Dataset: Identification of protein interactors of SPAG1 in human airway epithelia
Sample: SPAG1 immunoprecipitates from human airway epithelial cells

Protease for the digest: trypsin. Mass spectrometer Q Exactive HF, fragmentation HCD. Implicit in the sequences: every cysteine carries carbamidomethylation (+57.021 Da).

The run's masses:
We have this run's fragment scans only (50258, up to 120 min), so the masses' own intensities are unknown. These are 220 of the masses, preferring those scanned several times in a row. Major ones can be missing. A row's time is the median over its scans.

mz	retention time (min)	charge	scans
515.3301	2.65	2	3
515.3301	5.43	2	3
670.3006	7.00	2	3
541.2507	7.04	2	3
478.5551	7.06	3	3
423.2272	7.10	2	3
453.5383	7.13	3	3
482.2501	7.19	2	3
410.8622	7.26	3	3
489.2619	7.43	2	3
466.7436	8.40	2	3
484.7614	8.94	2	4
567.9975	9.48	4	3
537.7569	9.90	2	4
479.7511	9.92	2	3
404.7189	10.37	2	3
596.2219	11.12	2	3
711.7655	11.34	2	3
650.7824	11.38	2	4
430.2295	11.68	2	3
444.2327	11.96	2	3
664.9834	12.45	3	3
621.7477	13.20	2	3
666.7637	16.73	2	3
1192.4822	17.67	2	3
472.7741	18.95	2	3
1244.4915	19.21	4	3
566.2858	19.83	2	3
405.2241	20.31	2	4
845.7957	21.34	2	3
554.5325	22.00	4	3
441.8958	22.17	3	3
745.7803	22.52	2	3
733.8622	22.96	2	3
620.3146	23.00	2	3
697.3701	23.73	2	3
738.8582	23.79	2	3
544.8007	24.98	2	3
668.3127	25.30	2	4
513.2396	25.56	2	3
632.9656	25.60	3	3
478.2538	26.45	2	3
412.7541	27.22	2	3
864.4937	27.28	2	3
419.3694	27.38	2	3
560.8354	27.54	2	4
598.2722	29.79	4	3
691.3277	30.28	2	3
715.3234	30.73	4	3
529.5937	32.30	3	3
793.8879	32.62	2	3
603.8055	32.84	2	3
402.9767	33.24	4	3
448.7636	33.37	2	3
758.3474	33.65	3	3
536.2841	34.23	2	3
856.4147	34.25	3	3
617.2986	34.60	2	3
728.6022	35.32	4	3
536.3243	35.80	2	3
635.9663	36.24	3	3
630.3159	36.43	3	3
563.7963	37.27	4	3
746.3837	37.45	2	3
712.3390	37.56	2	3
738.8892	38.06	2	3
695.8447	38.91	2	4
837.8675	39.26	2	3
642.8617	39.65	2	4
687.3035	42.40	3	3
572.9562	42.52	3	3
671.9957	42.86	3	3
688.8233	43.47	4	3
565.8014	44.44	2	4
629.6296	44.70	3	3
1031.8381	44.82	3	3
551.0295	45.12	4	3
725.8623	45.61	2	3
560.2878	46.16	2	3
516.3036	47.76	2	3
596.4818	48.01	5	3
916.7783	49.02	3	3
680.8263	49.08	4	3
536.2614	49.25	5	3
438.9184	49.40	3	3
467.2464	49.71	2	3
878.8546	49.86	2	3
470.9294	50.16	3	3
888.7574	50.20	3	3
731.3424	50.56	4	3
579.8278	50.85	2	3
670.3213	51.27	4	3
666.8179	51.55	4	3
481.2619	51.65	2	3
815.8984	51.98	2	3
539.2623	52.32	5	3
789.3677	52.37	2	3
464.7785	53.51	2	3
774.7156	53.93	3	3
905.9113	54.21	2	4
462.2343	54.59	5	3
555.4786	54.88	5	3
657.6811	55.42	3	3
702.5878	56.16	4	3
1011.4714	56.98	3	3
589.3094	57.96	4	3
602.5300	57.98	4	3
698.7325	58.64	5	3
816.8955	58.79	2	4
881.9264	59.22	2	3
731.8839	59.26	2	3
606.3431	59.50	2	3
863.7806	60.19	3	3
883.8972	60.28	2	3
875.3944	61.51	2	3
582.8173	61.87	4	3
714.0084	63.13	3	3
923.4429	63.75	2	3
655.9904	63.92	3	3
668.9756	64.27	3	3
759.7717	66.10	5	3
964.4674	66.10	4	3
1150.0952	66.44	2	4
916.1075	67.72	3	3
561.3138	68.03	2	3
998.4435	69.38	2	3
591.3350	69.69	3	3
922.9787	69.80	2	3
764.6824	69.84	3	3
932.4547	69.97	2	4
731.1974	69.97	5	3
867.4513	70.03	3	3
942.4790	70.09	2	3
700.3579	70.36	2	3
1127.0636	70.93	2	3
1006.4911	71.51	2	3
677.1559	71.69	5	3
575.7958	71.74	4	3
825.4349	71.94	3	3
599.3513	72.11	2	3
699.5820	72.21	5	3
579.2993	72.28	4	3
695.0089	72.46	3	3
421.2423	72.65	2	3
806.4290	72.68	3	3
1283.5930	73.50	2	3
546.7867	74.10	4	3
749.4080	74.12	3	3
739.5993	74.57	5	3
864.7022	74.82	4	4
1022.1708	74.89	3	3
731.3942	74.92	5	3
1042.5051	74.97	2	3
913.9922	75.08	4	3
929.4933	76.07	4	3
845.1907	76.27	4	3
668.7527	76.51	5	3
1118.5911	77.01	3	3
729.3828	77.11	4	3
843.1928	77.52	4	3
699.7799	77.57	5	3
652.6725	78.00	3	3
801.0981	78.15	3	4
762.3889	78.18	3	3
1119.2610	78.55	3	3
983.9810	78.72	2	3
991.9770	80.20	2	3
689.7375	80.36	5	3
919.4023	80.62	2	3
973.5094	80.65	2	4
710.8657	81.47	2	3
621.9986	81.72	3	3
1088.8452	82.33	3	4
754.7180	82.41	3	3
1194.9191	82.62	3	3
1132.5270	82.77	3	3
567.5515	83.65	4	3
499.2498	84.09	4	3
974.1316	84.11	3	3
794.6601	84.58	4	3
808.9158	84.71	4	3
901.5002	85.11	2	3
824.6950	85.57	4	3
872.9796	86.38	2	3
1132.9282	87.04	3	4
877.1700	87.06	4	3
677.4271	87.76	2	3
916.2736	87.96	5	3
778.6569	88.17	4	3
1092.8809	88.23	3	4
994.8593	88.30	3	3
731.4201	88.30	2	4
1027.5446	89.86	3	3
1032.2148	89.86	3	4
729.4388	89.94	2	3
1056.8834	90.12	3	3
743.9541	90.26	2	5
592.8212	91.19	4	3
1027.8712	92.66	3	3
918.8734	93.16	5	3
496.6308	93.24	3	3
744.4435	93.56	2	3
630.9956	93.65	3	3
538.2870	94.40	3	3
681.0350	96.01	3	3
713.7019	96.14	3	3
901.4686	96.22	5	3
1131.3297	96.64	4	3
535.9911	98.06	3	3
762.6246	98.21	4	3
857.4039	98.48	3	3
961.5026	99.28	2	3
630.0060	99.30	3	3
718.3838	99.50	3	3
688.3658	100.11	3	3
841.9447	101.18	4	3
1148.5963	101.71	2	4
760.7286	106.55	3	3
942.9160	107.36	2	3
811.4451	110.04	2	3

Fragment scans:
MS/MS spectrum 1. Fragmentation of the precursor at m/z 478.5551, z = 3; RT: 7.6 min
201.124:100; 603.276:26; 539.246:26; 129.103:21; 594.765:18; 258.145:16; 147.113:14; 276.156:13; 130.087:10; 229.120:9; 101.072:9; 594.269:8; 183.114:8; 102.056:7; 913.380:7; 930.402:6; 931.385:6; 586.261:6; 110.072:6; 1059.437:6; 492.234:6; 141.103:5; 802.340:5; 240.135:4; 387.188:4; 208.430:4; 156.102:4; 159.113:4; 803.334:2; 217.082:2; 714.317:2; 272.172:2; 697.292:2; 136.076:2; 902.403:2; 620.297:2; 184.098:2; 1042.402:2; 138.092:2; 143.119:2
Match: DLQGRDEQSEEK [near certain]
Peak assignments: 201.124 (a2); 603.276 (y10²⁺); 539.246 (y9²⁺); 129.103 (y1-H2O); 594.765 (y10-NH3²⁺); 258.145 (y2-H2O); 147.113 (y1); 276.156 (y2); 130.087 (y1-NH3); 229.120 (b2); 101.072 (immonium Q); 594.269 (y10-H2O²⁺); 102.056 (immonium E); 492.234 (y4); 387.188 (y3-H2O); 217.082 (SE internal); 620.297 (y5)

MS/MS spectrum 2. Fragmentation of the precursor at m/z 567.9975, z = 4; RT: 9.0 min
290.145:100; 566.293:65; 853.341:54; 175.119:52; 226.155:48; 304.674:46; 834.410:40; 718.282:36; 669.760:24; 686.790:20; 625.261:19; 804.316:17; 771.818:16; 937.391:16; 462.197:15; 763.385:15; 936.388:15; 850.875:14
Match: APKPDGPGGGPGGSHM[Oxidation]GGNYGDDR [very likely]
Peak assignments: 290.145 (y2); 566.293 (b6); 853.341 (y8); 175.119 (y1); 226.155 (PK internal); 834.410 (b10); 718.282 (y14²⁺); 669.760 (y13²⁺); 625.261 (y5); 462.197 (y4)

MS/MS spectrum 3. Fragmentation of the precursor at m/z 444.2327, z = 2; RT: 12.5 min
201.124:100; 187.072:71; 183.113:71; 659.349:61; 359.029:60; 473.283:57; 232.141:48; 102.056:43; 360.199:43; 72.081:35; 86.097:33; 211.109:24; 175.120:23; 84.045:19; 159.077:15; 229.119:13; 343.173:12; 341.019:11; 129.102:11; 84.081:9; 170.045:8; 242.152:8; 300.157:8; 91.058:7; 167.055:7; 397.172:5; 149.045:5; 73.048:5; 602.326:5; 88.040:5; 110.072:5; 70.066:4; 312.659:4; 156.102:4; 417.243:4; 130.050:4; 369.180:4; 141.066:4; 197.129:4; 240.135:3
Match: EVGELQGR [near certain]
Peak assignments: 201.124 (a2); 187.072 (GE internal); 659.349 (y6); 473.283 (y4); 232.141 (y2); 102.056 (a1); 360.199 (y3); 72.081 (immonium V); 86.097 (immonium L/I); 211.109 (b2-H2O); 175.120 (y1); 84.045 (immonium E-H2O); 159.077 (GE-CO internal); 229.119 (b2); 343.173 (y3-NH3); 242.152 (LQ internal); 300.157 (GEL internal); 397.172 (b4-H2O); 602.326 (y5)

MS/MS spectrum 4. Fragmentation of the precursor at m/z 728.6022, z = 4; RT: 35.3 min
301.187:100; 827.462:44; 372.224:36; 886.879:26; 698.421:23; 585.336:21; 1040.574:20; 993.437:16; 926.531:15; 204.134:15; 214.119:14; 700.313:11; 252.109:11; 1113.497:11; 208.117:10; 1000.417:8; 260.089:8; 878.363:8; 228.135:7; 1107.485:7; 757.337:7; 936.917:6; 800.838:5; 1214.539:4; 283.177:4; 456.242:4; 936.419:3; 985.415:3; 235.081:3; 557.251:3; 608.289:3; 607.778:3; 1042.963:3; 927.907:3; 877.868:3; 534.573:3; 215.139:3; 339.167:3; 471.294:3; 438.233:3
Match: NHKEEM[Oxidation]SQLTGQNSGDVNVEINVAPGK [near certain]
Peak assignments: 301.187 (y3); 827.462 (y8); 372.224 (y4); 886.879 (b16²⁺); 698.421 (y7); 585.336 (y6); 1040.574 (y10); 993.437 (b18²⁺); 926.531 (y9); 204.134 (y2); 214.119 (VN internal); 700.313 (b12²⁺); 252.109 (b2); 1113.497 (b9); 1000.417 (b8); 260.089 (SGD internal); 878.363 (b16-NH3²⁺); 228.135 (IN internal); 1107.485 (b20²⁺); 757.337 (b13²⁺); 936.917 (b17²⁺ iso1); 1214.539 (b10); 283.177 (y3-H2O); 456.242 (NVEI internal); 936.419 (b17²⁺); 235.081 (b2-NH3); 557.251 (b9²⁺); 607.778 (b10²⁺); 1042.963 (b19²⁺); 927.907 (b17-NH3²⁺); 877.868 (b16-H2O²⁺); 215.139 (LT internal); 471.294 (y5)

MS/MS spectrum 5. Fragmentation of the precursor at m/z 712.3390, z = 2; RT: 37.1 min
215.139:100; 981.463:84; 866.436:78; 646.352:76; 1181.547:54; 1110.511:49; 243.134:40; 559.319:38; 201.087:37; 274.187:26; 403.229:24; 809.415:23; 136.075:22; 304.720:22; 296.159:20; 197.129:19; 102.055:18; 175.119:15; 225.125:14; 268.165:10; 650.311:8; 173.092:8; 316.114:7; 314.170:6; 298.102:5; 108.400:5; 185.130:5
Match: ELAEDGYSGVEVR [near certain]
Peak assignments: 215.139 (a2); 981.463 (y9); 866.436 (y8); 646.352 (y6); 1181.547 (y11); 1110.511 (y10); 243.134 (b2); 559.319 (y5); 201.087 (AE internal); 274.187 (y2); 403.229 (y3); 809.415 (y7); 136.075 (immonium Y); 296.159 (b3-H2O); 102.055 (a1); 175.119 (y1); 225.125 (b2-H2O); 173.092 (AE-CO internal); 316.114 (AED internal); 314.170 (b3); 298.102 (AED-H2O internal); 185.130 (LA internal)

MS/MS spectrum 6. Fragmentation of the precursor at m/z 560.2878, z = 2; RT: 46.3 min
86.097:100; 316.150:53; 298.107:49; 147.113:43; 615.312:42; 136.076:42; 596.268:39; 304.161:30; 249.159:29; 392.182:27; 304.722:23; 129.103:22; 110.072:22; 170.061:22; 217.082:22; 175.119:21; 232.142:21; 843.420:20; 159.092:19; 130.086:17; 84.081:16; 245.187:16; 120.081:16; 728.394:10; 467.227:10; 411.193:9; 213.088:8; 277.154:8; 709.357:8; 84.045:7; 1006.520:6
Match: LYDLPVDER [near certain]
Peak assignments: 86.097 (immonium L/I); 615.312 (y5); 136.076 (immonium Y); 304.161 (y2); 249.159 (a2); 392.182 (b3); 175.119 (y1); 843.420 (y7); 728.394 (y6); 277.154 (b2); 84.045 (immonium E-H2O)

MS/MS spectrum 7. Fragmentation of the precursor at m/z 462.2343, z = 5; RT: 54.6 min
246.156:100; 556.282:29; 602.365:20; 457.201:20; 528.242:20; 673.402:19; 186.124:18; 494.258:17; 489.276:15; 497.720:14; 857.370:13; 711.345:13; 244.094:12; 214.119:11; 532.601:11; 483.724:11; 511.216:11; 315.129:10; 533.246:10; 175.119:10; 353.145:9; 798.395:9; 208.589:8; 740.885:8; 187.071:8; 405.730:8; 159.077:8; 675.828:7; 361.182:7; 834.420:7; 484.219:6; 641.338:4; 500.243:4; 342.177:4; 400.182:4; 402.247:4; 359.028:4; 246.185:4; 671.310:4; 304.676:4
Match: NVQDAIADAEQRGEHALKDAR [near certain]
Peak assignments: 246.156 (y2); 556.282 (y15³⁺); 602.365 (y5); 457.201 (b4); 528.242 (b5); 673.402 (y6); 186.124 (a2); 494.258 (y13³⁺); 489.276 (y4); 244.094 (QD internal); 214.119 (b2); 532.601 (y14³⁺); 511.216 (b5-NH3); 315.129 (QDA internal); 175.119 (y1); 798.395 (y14²⁺); 740.885 (y13²⁺); 187.071 (DA internal); 405.730 (y7²⁺); 159.077 (DA-CO internal); 675.828 (b13-H2O²⁺); 361.182 (y3); 500.243 (a5); 342.177 (b3)

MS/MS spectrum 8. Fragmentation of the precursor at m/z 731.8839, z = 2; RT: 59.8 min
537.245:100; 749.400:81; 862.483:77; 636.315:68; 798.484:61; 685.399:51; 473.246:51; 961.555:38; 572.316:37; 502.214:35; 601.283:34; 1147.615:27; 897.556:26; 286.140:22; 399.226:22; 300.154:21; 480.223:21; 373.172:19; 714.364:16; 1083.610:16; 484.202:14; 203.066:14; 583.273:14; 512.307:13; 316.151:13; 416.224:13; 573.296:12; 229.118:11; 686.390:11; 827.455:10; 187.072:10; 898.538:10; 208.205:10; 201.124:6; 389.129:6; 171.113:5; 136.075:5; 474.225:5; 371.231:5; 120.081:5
Match: SDIGEVILVGGM[Oxidation]TR [near certain]
Peak assignments: 537.245 (y5); 749.400 (y7); 862.483 (y8); 636.315 (y6); 798.484 (y8-CH4SO); 685.399 (y7-CH4SO); 473.246 (y5-CH4SO); 961.555 (y9); 572.316 (y6-CH4SO); 502.214 (b5); 601.283 (b6); 1147.615 (y11); 897.556 (y9-CH4SO); 286.140 (DIG internal); 399.226 (IGEV internal); 300.154 (IGE internal); 480.223 (y4); 373.172 (b4); 714.364 (b7); 1083.610 (y11-CH4SO); 484.202 (b5-H2O); 203.066 (b2); 583.273 (b6-H2O); 316.151 (b3); 416.224 (y4-CH4SO); 229.118 (DI internal); 827.455 (b8); 187.072 (GE internal); 201.124 (DI-CO internal); 171.113 (IG internal)

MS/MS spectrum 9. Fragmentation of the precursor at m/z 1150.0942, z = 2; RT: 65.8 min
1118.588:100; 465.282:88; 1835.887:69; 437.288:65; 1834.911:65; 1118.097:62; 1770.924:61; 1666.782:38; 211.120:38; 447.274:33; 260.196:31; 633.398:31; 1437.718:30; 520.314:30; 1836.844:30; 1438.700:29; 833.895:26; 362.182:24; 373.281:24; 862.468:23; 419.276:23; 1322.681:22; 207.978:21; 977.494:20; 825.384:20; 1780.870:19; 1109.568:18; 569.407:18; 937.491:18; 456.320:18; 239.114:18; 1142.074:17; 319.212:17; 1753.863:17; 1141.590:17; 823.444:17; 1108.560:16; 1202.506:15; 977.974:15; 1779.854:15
Match: IITHPNFNGNTLDNDIM[Oxidation]LIK [near certain]
Peak assignments: 465.282 (b4); 437.288 (a4); 1834.911 (y16); 1118.097 (precursor-CH4SO²⁺); 1666.782 (b15); 211.120 (TH-CO internal); 447.274 (b4-H2O); 260.196 (y2); 633.398 (y5); 1437.718 (b13); 520.314 (y4); 833.895 (b15²⁺); 373.281 (y3); 862.468 (y7); 1322.681 (b12); 977.494 (y8); 825.384 (b15-NH3²⁺); 1780.870 (b16 iso1); 1109.568 (b10 iso1); 937.491 (b8); 456.320 (y4-CH4SO); 239.114 (TH internal); 1141.590 (precursor-NH3²⁺); 823.444 (b7); 1108.560 (b10); 977.974 (y17-NH3²⁺); 1779.854 (b16)

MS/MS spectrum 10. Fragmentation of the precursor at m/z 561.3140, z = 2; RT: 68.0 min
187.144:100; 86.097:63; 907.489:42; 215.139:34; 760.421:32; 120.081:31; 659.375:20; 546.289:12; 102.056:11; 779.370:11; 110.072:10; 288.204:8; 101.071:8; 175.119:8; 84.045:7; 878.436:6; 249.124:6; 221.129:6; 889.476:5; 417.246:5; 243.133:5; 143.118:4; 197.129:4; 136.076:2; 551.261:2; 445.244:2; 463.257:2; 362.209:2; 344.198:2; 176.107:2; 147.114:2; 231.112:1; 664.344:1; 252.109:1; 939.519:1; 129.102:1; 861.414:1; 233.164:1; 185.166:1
Match: TLFTLEELR [near certain]
Peak assignments: 187.144 (a2); 86.097 (immonium L/I); 907.489 (y7); 215.139 (b2); 760.421 (y6); 120.081 (immonium F); 659.375 (y5); 546.289 (y4); 102.056 (immonium E); 288.204 (y2); 175.119 (y1); 84.045 (immonium E-H2O); 249.124 (FT internal); 221.129 (FT-CO internal); 889.476 (y7-H2O); 417.246 (y3); 243.133 (LE internal); 197.129 (b2-H2O); 445.244 (b4-H2O); 463.257 (b4); 362.209 (b3); 344.198 (b3-H2O); 231.112 (FT-H2O internal)

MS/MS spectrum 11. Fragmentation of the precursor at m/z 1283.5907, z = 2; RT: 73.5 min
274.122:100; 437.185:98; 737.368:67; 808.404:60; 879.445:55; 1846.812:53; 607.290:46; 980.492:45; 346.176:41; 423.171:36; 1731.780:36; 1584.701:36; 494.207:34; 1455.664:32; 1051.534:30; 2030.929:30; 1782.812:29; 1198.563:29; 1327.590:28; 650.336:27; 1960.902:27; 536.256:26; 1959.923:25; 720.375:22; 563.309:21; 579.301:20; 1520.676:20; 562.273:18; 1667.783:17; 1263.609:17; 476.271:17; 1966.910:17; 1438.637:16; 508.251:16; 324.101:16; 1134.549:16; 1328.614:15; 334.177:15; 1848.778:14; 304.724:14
Match: LCYVALDFEQEM[Oxidation]ATAASSSSLEK [near certain]
Peak assignments: 274.122 (b2); 437.185 (b3); 737.368 (y7); 808.404 (y8); 879.445 (y9); 1846.812 (y17); 607.290 (b5); 980.492 (y10); 423.171 (CYV internal); 1731.780 (y16); 1584.701 (y15); 494.207 (CYVA internal); 1455.664 (y14); 1051.534 (y11); 2030.929 (y19); 1782.812 (y17-CH4SO); 1198.563 (y12); 1327.590 (y13); 650.336 (y6); 536.256 (b4); 720.375 (b6); 563.309 (y5); 1667.783 (y16-CH4SO); 1263.609 (y13-CH4SO); 476.271 (y4); 1438.637 (y14-NH3); 324.101 (CY internal); 334.177 (YVA internal)

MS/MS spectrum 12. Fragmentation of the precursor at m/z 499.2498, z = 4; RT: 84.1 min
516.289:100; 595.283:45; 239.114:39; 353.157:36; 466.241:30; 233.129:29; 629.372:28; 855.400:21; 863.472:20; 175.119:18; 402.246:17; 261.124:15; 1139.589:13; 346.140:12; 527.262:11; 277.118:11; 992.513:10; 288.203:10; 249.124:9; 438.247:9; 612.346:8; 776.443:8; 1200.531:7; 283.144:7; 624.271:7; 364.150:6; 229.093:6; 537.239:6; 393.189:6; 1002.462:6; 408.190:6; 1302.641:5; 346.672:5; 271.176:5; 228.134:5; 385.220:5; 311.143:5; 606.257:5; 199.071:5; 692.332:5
Match: THNLEPYFESFINNLR [near certain]
Peak assignments: 516.289 (y4); 595.283 (b5); 239.114 (b2); 353.157 (b3); 466.241 (b4); 233.129 (PY-CO internal); 629.372 (y5); 855.400 (b7); 863.472 (y7); 175.119 (y1); 402.246 (y3); 261.124 (PY internal); 1139.589 (y9); 346.140 (FES-H2O internal); 277.118 (FE internal); 992.513 (y8); 288.203 (y2); 249.124 (FE-CO internal); 438.247 (a4); 612.346 (y5-NH3); 776.443 (y6); 1200.531 (b10-H2O); 364.150 (FES internal); 229.093 (NN internal); 1002.462 (b8); 408.190 (PYF internal); 1302.641 (y10); 346.672 (b6²⁺); 271.176 (y2-NH3); 228.134 (NL internal); 385.220 (y3-NH3); 692.332 (b6)

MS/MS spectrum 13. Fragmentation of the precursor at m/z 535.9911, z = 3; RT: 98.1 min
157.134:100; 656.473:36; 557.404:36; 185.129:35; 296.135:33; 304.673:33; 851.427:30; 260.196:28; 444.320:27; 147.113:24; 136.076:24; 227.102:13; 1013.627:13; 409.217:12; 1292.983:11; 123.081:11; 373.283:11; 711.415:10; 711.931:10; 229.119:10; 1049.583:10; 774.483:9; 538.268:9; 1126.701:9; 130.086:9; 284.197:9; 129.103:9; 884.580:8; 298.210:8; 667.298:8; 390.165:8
Match: ALTGHLEEVVLALLK [near certain]
Peak assignments: 157.134 (a2); 656.473 (y6); 557.404 (y5); 185.129 (b2); 296.135 (TGH internal); 851.427 (b8); 260.196 (y2); 444.320 (y4); 147.113 (y1); 1013.627 (y9); 409.217 (LTGH internal); 373.283 (y3); 711.415 (y13²⁺); 229.119 (EV internal); 1126.701 (y10); 130.086 (y1-NH3); 284.197 (VLA internal); 129.103 (y1-H2O); 884.580 (y8)

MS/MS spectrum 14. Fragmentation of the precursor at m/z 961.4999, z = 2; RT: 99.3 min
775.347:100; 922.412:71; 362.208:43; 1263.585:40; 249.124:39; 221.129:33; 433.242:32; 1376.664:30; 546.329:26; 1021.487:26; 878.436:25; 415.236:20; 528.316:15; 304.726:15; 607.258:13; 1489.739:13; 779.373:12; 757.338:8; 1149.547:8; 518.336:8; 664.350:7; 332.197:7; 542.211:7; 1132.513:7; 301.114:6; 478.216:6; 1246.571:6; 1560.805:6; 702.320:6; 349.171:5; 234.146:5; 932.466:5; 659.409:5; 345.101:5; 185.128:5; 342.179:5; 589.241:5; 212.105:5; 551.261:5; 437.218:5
Match: TFLALINQVFPAEEDSK [near certain]
Peak assignments: 775.347 (y7); 922.412 (y8); 362.208 (b3); 1263.585 (y11); 249.124 (b2); 221.129 (a2); 433.242 (b4); 1376.664 (y12); 546.329 (b5); 1021.487 (y9); 415.236 (b4-H2O); 528.316 (b5-H2O); 607.258 (y5); 1489.739 (y13); 757.338 (y7-H2O); 1149.547 (y10); 518.336 (a5); 332.197 (FLA internal); 542.211 (PAEED internal); 1132.513 (y10-NH3); 478.216 (y4); 1246.571 (y11-NH3); 1560.805 (y14); 349.171 (y3); 234.146 (y2); 659.409 (b6); 185.128 (LA internal); 342.179 (NQV internal); 589.241 (y5-H2O)

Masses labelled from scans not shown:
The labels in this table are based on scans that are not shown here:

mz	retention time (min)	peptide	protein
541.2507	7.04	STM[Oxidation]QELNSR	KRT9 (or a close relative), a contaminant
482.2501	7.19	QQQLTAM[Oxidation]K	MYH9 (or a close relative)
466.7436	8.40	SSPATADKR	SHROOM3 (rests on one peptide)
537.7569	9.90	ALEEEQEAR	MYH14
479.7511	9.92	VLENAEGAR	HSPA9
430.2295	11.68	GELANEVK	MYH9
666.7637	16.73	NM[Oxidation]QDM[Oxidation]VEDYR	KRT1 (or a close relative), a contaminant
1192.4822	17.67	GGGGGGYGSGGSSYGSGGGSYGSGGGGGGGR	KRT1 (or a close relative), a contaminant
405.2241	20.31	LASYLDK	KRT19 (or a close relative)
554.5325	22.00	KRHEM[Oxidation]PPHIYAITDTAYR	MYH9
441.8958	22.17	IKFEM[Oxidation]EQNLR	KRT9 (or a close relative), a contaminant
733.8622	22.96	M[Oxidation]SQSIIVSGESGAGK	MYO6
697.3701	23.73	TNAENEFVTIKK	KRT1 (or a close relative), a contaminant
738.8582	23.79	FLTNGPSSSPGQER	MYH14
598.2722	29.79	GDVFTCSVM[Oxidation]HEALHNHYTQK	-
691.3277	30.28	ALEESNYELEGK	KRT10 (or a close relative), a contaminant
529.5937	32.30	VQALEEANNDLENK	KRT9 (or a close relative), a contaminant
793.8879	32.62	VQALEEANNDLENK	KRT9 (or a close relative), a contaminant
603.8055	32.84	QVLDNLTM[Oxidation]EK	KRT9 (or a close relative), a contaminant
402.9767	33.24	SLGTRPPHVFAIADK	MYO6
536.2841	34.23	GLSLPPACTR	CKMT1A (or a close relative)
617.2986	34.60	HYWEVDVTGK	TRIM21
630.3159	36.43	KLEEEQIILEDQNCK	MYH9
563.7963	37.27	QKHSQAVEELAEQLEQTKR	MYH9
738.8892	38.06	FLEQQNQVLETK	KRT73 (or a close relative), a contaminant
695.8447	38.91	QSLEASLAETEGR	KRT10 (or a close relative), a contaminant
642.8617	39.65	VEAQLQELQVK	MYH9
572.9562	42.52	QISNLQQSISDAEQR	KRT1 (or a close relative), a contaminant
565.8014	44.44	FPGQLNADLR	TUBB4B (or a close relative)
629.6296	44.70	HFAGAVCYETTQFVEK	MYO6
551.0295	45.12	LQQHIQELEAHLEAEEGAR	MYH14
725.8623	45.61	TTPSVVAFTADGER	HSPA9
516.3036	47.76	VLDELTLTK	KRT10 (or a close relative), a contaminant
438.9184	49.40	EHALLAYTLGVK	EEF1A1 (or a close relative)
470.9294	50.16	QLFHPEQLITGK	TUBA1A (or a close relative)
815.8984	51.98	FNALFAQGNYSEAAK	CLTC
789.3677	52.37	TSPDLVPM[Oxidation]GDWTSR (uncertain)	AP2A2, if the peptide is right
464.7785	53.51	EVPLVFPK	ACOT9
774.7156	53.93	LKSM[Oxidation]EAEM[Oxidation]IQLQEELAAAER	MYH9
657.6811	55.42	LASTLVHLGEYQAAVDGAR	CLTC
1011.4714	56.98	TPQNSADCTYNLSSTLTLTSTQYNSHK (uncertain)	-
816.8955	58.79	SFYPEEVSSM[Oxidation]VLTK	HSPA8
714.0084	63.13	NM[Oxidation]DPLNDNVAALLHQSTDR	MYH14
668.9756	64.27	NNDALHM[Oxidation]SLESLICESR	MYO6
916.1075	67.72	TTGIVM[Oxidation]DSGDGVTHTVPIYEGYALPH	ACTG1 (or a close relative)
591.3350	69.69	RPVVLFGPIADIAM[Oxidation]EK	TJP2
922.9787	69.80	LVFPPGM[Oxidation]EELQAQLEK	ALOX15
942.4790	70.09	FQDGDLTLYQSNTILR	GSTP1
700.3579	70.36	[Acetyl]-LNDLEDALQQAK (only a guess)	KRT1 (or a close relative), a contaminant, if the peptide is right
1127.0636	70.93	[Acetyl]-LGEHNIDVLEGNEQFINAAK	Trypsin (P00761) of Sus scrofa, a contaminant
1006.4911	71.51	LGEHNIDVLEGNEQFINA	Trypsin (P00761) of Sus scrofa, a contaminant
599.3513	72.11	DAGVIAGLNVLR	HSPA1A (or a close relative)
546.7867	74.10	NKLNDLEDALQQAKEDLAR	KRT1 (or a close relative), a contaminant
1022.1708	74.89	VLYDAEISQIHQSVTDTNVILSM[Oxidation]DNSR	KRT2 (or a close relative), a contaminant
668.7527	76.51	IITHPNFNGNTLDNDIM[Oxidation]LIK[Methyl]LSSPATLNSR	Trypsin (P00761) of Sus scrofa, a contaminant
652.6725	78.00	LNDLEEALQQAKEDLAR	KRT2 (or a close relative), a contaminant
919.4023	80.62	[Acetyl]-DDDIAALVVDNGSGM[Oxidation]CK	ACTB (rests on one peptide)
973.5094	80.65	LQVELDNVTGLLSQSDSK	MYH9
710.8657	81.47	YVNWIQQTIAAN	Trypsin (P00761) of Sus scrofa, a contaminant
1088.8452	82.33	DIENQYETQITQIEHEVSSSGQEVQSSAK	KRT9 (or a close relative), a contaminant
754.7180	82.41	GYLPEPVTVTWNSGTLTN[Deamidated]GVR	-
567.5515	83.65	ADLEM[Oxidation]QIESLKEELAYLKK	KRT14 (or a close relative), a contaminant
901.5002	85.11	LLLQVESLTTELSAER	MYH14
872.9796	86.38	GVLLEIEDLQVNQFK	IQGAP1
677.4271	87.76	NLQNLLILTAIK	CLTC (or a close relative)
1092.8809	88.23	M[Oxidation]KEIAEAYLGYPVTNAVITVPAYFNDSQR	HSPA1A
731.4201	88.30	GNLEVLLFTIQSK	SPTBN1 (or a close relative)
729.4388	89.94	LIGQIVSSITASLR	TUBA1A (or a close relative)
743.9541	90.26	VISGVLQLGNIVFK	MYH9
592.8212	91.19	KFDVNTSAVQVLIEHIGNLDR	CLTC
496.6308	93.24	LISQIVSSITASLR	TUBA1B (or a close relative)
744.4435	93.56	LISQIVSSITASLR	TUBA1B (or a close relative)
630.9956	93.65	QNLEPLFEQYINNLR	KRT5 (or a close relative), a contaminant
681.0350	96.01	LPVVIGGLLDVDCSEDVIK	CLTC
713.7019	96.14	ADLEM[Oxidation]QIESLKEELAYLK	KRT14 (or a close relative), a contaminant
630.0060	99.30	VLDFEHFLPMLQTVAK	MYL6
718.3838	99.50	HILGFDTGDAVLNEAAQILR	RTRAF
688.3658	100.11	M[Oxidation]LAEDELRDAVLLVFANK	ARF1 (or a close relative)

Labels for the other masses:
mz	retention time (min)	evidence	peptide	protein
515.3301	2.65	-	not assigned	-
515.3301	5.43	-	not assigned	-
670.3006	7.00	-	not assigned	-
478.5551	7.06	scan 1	DLQGRDEQSEEK	MYH9
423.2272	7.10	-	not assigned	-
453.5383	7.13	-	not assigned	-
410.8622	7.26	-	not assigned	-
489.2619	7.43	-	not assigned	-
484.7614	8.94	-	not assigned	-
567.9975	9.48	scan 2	APKPDGPGGGPGGSHM[Oxidation]GGNYGDDR	FUS
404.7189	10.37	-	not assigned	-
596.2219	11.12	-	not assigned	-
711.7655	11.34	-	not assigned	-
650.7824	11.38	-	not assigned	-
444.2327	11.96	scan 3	EVGELQGR	MYH14
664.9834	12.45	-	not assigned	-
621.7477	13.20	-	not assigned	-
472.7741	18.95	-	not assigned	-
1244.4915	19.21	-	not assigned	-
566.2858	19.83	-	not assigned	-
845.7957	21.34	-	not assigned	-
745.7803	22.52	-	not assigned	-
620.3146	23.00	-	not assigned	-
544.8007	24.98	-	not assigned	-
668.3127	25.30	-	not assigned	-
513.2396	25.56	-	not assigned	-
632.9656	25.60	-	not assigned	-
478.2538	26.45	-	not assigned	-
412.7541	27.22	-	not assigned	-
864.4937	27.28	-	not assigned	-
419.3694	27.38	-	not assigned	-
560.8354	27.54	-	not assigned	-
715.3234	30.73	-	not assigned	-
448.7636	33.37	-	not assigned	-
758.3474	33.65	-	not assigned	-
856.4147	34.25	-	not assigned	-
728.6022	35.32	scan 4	NHKEEM[Oxidation]SQLTGQNSGDVNVEINVAPGK	KRT9 (or a close relative), a contaminant
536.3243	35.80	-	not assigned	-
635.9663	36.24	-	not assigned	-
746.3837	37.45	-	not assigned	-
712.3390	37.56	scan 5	ELAEDGYSGVEVR	RPS3
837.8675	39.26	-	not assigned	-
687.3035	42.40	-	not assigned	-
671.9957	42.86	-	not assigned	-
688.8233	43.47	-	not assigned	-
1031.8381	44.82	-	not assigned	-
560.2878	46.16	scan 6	LYDLPVDER	ALOX15
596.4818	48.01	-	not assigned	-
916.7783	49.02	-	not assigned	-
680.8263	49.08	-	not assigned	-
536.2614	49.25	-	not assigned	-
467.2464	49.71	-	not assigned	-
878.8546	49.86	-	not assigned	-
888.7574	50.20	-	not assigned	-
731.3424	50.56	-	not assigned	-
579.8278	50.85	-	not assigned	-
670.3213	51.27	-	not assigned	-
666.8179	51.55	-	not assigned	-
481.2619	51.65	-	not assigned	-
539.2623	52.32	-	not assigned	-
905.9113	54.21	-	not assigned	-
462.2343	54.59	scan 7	NVQDAIADAEQRGEHALKDAR	KRT2 (or a close relative), a contaminant
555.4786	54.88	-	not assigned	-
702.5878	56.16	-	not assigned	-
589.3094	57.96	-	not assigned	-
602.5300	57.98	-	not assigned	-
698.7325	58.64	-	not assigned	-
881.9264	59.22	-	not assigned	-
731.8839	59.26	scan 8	SDIGEVILVGGM[Oxidation]TR	HSPA9
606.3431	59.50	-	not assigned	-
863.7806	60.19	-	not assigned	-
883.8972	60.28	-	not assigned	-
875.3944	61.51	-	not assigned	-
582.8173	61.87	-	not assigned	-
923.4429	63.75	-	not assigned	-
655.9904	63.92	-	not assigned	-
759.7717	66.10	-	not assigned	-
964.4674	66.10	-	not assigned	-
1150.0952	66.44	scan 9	IITHPNFNGNTLDNDIM[Oxidation]LIK	Trypsin (P00761) of Sus scrofa, a contaminant
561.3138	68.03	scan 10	TLFTLEELR	MYO1D
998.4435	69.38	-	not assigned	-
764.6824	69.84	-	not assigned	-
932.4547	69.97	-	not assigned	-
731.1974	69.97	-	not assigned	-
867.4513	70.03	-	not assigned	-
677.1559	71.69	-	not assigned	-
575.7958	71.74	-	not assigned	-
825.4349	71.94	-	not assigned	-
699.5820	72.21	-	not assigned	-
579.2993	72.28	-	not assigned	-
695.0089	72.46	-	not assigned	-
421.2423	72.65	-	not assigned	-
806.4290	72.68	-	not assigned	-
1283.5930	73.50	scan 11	LCYVALDFEQEM[Oxidation]ATAASSSSLEK	ACTG1 (or a close relative)
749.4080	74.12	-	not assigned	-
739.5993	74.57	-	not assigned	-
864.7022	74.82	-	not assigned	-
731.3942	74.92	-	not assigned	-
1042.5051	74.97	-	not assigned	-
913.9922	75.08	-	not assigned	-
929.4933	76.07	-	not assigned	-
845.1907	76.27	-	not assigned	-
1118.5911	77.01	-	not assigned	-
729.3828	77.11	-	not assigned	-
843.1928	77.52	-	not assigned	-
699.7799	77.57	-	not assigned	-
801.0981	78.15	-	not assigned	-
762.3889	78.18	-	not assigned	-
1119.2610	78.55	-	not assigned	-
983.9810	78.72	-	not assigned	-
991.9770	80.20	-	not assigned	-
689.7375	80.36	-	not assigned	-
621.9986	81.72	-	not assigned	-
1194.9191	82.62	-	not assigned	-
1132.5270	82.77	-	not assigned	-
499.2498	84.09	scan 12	THNLEPYFESFINNLR	KRT1 (or a close relative), a contaminant
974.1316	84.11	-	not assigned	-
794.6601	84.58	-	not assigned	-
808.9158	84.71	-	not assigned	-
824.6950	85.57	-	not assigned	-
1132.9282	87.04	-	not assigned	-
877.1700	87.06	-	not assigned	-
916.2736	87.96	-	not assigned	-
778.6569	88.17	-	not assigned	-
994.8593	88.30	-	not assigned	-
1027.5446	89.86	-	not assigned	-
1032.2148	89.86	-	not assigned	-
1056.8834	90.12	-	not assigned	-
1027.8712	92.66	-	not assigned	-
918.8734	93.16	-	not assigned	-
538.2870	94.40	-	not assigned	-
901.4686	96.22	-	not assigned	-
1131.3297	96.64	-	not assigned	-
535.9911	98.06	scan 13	ALTGHLEEVVLALLK	ANXA1
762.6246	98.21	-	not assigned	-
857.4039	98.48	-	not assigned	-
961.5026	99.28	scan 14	TFLALINQVFPAEEDSK	MYO6
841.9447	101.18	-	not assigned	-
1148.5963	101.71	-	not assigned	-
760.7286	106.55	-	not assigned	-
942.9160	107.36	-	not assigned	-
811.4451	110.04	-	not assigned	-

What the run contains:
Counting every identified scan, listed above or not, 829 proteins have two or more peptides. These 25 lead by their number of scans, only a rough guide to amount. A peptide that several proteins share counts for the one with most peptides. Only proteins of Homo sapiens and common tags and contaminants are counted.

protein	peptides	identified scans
Myosin-9 (MYH9, P35579)	152	440
Trypsin (P00761, Sus scrofa), a common contaminant	28	317
Myosin-14 (MYH14, Q7Z406)	122	286
Clathrin heavy chain 1 (CLTC, Q00610)	98	235
Keratin, type II cytoskeletal 1 (KRT1, P04264), a common contaminant	50	231
Keratin, type I cytoskeletal 10 (KRT10, P13645), a common contaminant	41	172
Actin, cytoplasmic 2 (ACTG1, P63261)	32	165
Keratin, type II cytoskeletal 2 epidermal (KRT2, P35908), a common contaminant	55	159
Keratin, type I cytoskeletal 9 (KRT9, P35527), a common contaminant	42	157
Unconventional myosin-VI (MYO6, Q9UM54)	70	128
Unconventional myosin-Id (MYO1D, O94832)	55	105
Spectrin alpha chain, non-erythrocytic 1 (SPTAN1, Q13813)	78	91
Myosin-10 (MYH10, P35580)	56	76
Stress-70 protein, mitochondrial (HSPA9, P38646)	32	73
Spectrin beta chain, non-erythrocytic 1 (SPTBN1, Q01082)	60	69
Unconventional myosin-Vb (MYO5B, Q9ULV0)	48	65
Heat shock 70 kDa protein 1A (HSPA1A, P0DMV8)	26	60
Heat shock cognate 71 kDa protein (HSPA8, P11142)	29	58
Tubulin beta-4B chain (TUBB4B, P68371)	22	55
Unconventional myosin-Ic (MYO1C, O00159)	38	50
Keratin, type I cytoskeletal 14 (KRT14, P02533), a common contaminant	27	50
Major vault protein (MVP, Q14764)	31	49
Polyunsaturated fatty acid lipoxygenase ALOX15 (ALOX15, P16050)	31	46
AP-2 complex subunit beta (AP2B1, P63010)	30	46
Endoplasmic reticulum chaperone BiP (HSPA5, P11021)	30	45